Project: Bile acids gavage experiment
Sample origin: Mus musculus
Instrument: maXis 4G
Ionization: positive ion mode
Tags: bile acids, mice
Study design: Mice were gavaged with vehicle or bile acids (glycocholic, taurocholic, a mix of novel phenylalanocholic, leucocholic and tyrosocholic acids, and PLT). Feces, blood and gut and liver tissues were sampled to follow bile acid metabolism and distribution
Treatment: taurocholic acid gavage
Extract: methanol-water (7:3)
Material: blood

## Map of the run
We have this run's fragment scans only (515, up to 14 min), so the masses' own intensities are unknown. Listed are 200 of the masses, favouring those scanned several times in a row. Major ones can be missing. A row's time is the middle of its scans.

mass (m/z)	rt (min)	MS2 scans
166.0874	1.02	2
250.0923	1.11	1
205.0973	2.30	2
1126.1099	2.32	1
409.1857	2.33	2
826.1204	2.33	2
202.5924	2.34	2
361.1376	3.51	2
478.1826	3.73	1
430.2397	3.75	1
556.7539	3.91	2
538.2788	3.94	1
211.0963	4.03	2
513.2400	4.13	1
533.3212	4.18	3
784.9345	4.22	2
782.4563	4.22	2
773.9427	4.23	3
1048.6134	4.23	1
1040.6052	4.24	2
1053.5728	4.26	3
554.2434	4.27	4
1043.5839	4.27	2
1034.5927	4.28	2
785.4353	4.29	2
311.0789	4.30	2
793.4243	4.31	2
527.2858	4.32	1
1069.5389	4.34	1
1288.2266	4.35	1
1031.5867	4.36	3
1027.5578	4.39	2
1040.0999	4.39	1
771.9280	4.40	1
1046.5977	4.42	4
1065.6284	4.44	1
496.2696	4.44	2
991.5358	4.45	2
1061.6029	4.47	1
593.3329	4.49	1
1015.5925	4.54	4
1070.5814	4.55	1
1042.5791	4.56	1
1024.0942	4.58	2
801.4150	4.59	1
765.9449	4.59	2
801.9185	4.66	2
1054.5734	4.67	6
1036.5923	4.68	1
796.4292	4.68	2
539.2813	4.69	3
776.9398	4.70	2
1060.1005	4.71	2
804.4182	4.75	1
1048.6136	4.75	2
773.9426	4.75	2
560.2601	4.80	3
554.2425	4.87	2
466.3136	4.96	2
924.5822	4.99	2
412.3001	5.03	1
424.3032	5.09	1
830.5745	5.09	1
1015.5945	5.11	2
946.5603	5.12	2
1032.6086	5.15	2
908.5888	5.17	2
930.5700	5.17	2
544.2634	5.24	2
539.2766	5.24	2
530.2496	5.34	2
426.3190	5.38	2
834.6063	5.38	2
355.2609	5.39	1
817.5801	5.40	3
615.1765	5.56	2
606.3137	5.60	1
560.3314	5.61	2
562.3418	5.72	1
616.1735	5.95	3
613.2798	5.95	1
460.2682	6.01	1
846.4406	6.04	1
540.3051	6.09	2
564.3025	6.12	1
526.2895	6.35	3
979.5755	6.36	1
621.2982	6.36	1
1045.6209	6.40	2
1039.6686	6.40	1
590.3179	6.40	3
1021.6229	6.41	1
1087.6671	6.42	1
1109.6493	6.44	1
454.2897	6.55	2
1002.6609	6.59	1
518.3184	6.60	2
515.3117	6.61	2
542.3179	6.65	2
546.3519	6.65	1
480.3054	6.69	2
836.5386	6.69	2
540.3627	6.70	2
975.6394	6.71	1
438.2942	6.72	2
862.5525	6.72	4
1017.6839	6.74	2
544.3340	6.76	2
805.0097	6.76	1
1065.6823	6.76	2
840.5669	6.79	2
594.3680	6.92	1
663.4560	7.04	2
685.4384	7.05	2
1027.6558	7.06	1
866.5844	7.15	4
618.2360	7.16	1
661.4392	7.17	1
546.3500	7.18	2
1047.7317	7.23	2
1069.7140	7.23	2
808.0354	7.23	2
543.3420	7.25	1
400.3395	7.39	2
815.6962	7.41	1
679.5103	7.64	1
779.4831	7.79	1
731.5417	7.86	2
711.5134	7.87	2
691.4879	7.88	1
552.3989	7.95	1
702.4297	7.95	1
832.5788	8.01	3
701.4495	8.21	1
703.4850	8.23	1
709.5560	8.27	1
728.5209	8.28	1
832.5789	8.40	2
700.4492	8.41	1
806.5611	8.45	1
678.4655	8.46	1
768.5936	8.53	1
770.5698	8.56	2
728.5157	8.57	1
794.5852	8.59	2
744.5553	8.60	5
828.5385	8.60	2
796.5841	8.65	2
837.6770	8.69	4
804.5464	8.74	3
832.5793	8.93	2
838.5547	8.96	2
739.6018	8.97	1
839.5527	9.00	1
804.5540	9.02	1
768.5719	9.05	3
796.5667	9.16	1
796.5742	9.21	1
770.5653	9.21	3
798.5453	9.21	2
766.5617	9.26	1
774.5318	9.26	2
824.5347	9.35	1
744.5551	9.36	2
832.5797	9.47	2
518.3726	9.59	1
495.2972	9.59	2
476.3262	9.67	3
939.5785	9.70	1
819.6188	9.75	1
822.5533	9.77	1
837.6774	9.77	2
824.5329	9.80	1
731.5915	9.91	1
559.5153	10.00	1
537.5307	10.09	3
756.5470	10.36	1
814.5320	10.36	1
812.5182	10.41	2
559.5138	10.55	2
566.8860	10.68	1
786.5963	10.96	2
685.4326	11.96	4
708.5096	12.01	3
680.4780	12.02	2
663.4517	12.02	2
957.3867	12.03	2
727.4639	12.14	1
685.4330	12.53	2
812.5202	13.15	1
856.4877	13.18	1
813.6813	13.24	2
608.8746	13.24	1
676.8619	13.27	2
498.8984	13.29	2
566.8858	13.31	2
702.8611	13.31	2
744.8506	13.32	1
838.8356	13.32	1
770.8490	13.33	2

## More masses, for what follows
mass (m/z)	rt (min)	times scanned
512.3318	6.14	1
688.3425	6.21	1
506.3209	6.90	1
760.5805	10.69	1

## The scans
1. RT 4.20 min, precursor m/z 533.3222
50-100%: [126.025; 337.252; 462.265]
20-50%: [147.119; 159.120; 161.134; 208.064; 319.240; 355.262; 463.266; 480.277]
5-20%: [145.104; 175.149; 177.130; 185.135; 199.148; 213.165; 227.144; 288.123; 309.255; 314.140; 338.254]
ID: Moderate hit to Taurocholic acid, CC(CCC(=O)NCCS(=O)(=O)O)C1CCC2C3C(O)CC4CC(O)CCC4(C)C3CC(O)C12C; C26H45NO7S as [M+NH4]+. The formula is firmer than the structure. The isomer taurohyocholic acid (CC(CCC(=O)NCCS(=O)(=O)O)C1CCC2C3C(O)C(O)C4CC(O)CCC4(C)C3CCC12C) fits about as well. Belongs to Lipids and lipid-like molecules > Steroids and steroid derivatives.

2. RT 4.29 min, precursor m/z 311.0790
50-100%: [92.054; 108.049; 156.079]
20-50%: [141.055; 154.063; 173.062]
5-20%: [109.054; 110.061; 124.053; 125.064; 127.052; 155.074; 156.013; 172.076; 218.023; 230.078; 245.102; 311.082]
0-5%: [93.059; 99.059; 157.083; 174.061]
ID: Sulfadimethoxine, C12H14N4O4S, [M+H]+, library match (level 2). SMILES COc1cc(NS(=O)(=O)c2ccc(N)cc2)nc(OC)n1 Isomers are not excluded. (Benzenoids / Benzene and substituted derivatives)

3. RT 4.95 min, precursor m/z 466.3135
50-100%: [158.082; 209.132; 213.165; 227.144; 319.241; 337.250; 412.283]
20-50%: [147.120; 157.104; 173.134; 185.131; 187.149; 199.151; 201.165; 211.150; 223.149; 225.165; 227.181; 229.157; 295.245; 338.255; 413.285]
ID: [M+H]+, C26H43NO6, CC(CCC(=O)NCC(=O)O)C1CCC2C3C(O)CC4CC(O)CCC4(C)C3CC(O)C12C, glycocholic acid [level 2]. (Lipids and lipid-like molecules > Steroids and steroid derivatives)

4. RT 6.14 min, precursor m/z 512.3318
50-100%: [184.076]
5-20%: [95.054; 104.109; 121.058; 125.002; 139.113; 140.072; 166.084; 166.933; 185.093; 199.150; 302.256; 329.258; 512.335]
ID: A weak lead: LPC 16:0;O, C24H50NO8P, [M+H]+. Estimated probability 0.80.

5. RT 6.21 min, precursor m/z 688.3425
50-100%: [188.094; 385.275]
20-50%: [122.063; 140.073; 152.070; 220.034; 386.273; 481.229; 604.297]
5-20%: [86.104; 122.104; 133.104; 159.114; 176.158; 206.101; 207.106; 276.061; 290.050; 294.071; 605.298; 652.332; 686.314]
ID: Tentatively CCC=CCC=CCC=CCC=CCC=CCC=CCCC(=O)OC(CO)COP(=O)(O)OCCNCC1(O)OCC(O)C(O)C1O or a related isomer (C33H54NO12P, [M+H]+). Estimated probability 0.50.
Structure candidates for C33H54NO12P [M+H]+, most likely first:
- 0.37 CCC=CCC=CCC=CCC=CCC=CCC=CCCC(=O)OC(CO)COP(=O)(O)OCCNCC1(O)OCC(O)C(O)C1O
- 0.33 CCC=CCC=CCC=CCC=CCC=CCC=CCCC(=O)OCC(O)COP(=O)(O)OCCNCC1(O)OCC(O)C(O)C1O
- 0.30 something else

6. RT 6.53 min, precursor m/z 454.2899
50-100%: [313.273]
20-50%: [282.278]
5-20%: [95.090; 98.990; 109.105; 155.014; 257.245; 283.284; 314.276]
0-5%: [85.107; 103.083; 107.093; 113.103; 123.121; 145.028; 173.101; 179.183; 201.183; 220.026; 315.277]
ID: [M+H]+ of LPE 16:0, C21H44NO7P (rule-based lipid annotation).

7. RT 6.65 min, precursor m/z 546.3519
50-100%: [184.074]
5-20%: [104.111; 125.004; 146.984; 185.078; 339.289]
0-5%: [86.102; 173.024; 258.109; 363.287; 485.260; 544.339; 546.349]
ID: Probably LPC 20:3, C28H52NO7P, as [M+H]+. Estimated probability 0.71.

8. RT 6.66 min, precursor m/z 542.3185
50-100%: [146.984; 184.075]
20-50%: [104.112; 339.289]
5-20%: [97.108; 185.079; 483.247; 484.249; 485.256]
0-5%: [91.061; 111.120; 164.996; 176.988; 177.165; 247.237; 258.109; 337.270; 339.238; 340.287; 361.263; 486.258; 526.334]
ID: Probably LPC 20:5, C28H48NO7P, as [M+H]+. This scan alone may not settle the call. Estimated probability 0.73.

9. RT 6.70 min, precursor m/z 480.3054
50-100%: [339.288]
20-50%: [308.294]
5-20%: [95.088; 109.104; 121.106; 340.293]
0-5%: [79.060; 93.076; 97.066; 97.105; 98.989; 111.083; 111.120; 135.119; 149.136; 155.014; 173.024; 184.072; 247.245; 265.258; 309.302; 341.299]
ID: lysophosphatidylethanolamine; LPE 18:1; C23H46NO7P; [M+H]+. Double-bond position and branching are not determined.

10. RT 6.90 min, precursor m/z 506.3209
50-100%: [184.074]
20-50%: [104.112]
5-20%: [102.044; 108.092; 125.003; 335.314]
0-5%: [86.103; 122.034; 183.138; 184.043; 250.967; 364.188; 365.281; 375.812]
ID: Probably LPE 20:2, C25H48NO7P, as [M+H]+. This scan alone may not settle the call. Estimated probability 0.71.

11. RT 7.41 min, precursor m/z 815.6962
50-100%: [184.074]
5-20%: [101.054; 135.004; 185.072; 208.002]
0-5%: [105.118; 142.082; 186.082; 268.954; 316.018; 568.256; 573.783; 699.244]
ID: SM 42:1;O2, C47H95N2O6P, [M+H]+; sphingomyelin by its class-specific fragments. Sum composition; the individual chains are not resolved.

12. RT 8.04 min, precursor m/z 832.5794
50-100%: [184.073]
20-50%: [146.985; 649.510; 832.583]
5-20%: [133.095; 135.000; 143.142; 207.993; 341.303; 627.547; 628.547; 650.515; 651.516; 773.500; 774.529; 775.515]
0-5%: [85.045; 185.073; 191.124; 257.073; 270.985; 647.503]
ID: Probably PC 40:7, C48H82NO8P, as [M+H]+. Estimated probability 0.89.

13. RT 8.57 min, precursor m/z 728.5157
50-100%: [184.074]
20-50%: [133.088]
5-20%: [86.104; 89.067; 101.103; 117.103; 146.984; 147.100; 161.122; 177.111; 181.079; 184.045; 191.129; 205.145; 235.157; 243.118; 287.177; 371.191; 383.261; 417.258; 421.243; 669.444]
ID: Probably PC 32:3, C40H74NO8P, as [M+H]+. Estimated probability 0.76.

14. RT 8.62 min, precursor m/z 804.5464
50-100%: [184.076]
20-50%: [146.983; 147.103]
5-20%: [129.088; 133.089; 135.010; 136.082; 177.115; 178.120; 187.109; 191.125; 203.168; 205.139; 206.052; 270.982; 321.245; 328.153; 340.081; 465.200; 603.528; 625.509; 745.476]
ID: Likely formula C46H78NO8P ([M+H]+, ion C46H79NO8P+). Estimated probability 0.76.

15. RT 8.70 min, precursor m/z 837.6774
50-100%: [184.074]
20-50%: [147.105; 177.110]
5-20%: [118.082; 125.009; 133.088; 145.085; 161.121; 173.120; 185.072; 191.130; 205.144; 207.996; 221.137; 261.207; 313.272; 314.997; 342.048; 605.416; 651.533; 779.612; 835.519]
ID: Likely formula C49H93N2O6P ([M+H]+, ion C49H94N2O6P+). Estimated probability 0.76. Likely class: Sphingolipids.

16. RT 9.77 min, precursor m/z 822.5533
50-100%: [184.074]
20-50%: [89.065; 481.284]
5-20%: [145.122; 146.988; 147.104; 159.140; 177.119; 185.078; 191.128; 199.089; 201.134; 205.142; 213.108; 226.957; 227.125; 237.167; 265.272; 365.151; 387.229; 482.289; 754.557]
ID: A weak lead: PC 38:6;O, C46H80NO9P, [M+H]+. This scan alone may not settle the call. Estimated probability 0.68.

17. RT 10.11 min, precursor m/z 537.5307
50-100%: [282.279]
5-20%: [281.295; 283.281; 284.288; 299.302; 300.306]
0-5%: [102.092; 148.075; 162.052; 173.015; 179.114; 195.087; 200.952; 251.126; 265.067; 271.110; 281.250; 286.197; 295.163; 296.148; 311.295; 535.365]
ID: Tentatively N-[2-(hexadecanoylamino)ethyl]hexadecanamide, CCCCCCCCCCCCCCCC(=O)NCCNC(=O)CCCCCCCCCCCCCCC or a related isomer (C34H68N2O2, [M+H]+). This scan alone may not settle the call. Estimated probability 0.70.

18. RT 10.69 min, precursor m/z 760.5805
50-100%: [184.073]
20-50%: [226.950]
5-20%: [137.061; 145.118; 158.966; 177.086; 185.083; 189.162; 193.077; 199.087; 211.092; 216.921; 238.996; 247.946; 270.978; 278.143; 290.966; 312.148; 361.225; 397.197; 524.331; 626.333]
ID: phosphatidylcholine; PC 34:1; C42H82NO8P; [M+H]+.

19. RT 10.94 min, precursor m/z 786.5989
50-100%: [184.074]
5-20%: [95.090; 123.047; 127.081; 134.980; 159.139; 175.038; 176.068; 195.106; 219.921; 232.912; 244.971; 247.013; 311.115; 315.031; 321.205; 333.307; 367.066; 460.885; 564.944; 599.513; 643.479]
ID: [M+H]+ of PC 36:2, C44H84NO8P (rule-based lipid annotation). Sum composition; the individual chains are not resolved.

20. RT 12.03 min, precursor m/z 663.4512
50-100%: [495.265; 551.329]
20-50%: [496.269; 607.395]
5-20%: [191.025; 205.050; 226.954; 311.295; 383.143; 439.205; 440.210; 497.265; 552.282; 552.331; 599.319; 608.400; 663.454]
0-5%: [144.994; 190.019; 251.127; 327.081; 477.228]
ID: Level 2: Tris(2,4-di-tert-butylphenyl)phosphate | C42H63O4P | [M+H]+ | CC(C)(C)c1ccc(OP(=O)(Oc2ccc(C(C)(C)C)cc2C(C)(C)C)Oc2ccc(C(C)(C)C)cc2C(C)(C)C)c(C(C)(C)C)c1. (Organic acids and derivatives / Organic phosphoric acids and derivatives)

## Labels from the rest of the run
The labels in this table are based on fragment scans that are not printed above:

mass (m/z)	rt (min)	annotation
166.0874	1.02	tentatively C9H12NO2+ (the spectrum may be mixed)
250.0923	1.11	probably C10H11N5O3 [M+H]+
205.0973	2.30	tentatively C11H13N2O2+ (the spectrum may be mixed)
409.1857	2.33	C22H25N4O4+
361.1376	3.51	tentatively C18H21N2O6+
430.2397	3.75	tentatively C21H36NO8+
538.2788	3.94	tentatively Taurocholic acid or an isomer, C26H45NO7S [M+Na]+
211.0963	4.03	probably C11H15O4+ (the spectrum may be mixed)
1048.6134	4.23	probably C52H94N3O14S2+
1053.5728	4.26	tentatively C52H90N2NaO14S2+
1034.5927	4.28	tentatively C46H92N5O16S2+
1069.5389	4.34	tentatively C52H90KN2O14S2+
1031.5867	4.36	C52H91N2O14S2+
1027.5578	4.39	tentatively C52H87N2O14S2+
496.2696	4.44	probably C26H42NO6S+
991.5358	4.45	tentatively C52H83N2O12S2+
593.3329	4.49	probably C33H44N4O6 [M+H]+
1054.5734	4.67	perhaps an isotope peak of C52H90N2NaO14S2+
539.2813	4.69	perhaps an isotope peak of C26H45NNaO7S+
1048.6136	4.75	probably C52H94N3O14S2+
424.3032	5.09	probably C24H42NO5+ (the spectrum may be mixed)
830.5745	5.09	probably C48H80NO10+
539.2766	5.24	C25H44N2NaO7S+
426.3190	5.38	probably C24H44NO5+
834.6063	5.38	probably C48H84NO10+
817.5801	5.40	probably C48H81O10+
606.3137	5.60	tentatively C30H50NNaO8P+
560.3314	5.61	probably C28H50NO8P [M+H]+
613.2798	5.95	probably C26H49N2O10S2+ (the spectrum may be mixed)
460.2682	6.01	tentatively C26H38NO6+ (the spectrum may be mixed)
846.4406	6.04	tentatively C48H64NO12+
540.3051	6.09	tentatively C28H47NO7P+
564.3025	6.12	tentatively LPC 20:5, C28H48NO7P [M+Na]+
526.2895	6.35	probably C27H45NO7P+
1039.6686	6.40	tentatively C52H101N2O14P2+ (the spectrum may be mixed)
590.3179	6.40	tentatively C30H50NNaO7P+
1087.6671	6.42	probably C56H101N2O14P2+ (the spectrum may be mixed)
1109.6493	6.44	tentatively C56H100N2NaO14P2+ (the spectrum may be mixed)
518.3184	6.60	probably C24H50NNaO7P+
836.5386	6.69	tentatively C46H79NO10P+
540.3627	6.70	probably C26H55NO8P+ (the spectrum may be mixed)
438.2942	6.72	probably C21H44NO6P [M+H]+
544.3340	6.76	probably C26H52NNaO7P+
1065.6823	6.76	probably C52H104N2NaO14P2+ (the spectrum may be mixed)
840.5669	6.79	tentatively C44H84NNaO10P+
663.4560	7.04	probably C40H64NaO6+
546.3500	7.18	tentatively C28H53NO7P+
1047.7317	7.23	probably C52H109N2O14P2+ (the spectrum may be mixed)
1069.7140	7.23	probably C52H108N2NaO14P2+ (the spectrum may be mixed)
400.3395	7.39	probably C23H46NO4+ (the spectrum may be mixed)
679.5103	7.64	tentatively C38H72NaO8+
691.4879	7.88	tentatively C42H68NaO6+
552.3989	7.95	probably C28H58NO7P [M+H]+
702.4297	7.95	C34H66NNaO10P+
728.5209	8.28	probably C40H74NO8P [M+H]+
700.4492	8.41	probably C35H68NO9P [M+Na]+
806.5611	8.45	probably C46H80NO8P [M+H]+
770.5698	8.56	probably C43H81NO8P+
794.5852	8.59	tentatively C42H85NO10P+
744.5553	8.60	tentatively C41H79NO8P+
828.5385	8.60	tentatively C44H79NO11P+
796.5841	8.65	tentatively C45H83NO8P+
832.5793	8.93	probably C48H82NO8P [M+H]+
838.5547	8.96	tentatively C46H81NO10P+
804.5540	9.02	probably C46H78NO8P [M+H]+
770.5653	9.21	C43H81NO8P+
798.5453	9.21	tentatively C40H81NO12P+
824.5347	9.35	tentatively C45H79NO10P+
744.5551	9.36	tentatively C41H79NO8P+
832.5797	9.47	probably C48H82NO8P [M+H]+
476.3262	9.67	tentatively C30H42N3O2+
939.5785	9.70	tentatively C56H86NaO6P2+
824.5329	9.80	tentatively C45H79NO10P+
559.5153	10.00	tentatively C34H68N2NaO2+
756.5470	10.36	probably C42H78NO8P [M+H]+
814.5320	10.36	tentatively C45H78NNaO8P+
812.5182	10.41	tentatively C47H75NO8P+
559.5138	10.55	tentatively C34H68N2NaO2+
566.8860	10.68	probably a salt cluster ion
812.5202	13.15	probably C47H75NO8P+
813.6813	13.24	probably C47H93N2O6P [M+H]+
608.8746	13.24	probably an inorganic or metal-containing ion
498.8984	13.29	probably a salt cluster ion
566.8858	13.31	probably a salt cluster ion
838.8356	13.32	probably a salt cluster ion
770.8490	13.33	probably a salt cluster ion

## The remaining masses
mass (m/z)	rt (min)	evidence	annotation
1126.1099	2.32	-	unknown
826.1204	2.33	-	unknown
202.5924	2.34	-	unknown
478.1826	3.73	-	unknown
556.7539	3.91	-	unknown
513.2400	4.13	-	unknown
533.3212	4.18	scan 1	tentatively Taurocholic acid or an isomer, C26H45NO7S [M+NH4]+
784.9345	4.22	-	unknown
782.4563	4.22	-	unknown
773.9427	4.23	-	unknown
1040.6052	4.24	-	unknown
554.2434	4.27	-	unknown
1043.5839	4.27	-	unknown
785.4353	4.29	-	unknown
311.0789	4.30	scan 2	putatively Sulfadimethoxine, C12H14N4O4S [M+H]+, often an added standard
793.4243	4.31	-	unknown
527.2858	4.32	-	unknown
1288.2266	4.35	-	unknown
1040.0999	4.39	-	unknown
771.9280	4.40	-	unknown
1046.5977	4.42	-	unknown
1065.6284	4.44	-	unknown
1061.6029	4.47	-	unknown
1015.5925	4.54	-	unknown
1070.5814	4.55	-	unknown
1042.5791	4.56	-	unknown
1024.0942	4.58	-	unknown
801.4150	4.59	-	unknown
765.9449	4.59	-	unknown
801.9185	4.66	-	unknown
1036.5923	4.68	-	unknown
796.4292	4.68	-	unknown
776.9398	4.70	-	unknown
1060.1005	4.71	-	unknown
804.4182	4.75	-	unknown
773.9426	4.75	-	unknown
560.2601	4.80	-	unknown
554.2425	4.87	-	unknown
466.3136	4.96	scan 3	putatively glycocholic acid, C26H43NO6 [M+H]+
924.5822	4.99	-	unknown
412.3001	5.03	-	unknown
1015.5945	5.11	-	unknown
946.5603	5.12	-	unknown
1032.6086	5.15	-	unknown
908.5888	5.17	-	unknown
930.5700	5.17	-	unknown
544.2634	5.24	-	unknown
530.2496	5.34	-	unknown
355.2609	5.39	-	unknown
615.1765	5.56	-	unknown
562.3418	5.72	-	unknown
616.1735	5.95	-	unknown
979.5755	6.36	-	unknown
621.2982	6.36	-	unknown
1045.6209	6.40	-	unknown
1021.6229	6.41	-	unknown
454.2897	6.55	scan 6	LPE 16:0, C21H44NO7P [M+H]+
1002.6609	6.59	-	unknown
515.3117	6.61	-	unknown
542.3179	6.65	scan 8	likely LPC 20:5, C28H48NO7P [M+H]+
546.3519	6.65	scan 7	likely LPC 20:3, C28H52NO7P [M+H]+
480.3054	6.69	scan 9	LPE 18:1, C23H46NO7P [M+H]+
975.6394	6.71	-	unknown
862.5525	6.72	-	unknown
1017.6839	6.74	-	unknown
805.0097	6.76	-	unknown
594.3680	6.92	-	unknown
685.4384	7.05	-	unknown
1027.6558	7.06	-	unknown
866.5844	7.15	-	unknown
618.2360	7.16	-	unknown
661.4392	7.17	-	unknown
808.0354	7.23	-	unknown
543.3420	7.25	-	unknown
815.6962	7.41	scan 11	SM 42:1;O2, C47H95N2O6P [M+H]+
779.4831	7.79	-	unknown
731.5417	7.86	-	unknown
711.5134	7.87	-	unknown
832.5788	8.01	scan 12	likely PC 40:7, C48H82NO8P [M+H]+
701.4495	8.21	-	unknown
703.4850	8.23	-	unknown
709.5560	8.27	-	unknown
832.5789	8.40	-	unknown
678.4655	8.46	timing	probably [M+H]+ of the molecule that gives 700.4492 (C35H68NO9P)
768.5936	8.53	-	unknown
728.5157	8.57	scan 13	likely PC 32:3, C40H74NO8P [M+H]+
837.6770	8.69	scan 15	probably C49H93N2O6P [M+H]+
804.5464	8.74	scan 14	probably C46H78NO8P [M+H]+
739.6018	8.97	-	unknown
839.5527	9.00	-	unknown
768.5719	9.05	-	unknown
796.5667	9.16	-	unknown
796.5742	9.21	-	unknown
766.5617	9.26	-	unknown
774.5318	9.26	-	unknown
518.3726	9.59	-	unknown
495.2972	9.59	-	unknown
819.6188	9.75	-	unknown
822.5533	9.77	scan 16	tentatively PC 38:6;O, C46H80NO9P [M+H]+
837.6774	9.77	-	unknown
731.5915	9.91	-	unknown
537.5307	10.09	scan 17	tentatively N-[2-(hexadecanoylamino)ethyl]hexadecanamide or an isomer, C34H68N2O2 [M+H]+, usually a lab contaminant
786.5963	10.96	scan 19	PC 36:2, C44H84NO8P [M+H]+
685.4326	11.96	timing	probably [M+Na]+ of the molecule that gives 663.4517 (putatively Tris(2,4-di-tert-butylphenyl)phosphate), usually a lab contaminant
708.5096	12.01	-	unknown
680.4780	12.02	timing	probably [M+NH4]+ of the molecule that gives 663.4517 (putatively Tris(2,4-di-tert-butylphenyl)phosphate), usually a lab contaminant
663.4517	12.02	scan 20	putatively Tris(2,4-di-tert-butylphenyl)phosphate, C42H63O4P [M+H]+, usually a lab contaminant
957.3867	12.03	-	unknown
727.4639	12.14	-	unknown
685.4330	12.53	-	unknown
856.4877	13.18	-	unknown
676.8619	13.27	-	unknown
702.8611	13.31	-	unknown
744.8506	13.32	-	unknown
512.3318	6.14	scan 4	tentatively LPC 16:0;O, C24H50NO8P [M+H]+
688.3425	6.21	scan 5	tentatively CCC=CCC=CCC=CCC=CCC=CCC=CCCC(=O)OC(CO)COP(=O)(O)OCCNCC1(O)OCC(O)C(O)C1O or an isomer, C33H54NO12P [M+H]+
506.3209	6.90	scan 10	likely LPE 20:2, C25H48NO7P [M+H]+
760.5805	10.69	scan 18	PC 34:1, C42H82NO8P [M+H]+

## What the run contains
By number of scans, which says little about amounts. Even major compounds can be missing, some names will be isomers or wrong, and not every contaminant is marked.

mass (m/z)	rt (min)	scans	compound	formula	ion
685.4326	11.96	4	putatively Tris(2,4-di-tert-butylphenyl)phosphate, usually a lab contaminant	C42H63O4P	probably [M+Na]+
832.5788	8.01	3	likely PC 40:7	C48H82NO8P	[M+H]+
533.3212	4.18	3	tentatively Taurocholic acid or an isomer	C26H45NO7S	[M+NH4]+
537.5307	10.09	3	tentatively N-[2-(hexadecanoylamino)ethyl]hexadecanamide or an isomer, usually a lab contaminant	C34H68N2O2	[M+H]+
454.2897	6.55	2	LPE 16:0	C21H44NO7P	[M+H]+
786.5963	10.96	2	PC 36:2	C44H84NO8P	[M+H]+
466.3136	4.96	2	putatively glycocholic acid	C26H43NO6	[M+H]+
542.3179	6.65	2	likely LPC 20:5	C28H48NO7P	[M+H]+
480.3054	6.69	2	LPE 18:1	C23H46NO7P	[M+H]+
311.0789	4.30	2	putatively Sulfadimethoxine, often an added standard	C12H14N4O4S	[M+H]+
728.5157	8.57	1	likely PC 32:3	C40H74NO8P	[M+H]+
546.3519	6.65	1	likely LPC 20:3	C28H52NO7P	[M+H]+
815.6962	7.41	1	SM 42:1;O2	C47H95N2O6P	[M+H]+
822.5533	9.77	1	tentatively PC 38:6;O	C46H80NO9P	[M+H]+
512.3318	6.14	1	tentatively LPC 16:0;O	C24H50NO8P	[M+H]+
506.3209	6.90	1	likely LPE 20:2	C25H48NO7P	[M+H]+
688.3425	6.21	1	tentatively CCC=CCC=CCC=CCC=CCC=CCC=CCCC(=O)OC(CO)COP(=O)(O)OCCNCC1(O)OCC(O)C(O)C1O or an isomer	C33H54NO12P	[M+H]+
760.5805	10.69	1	PC 34:1	C42H82NO8P	[M+H]+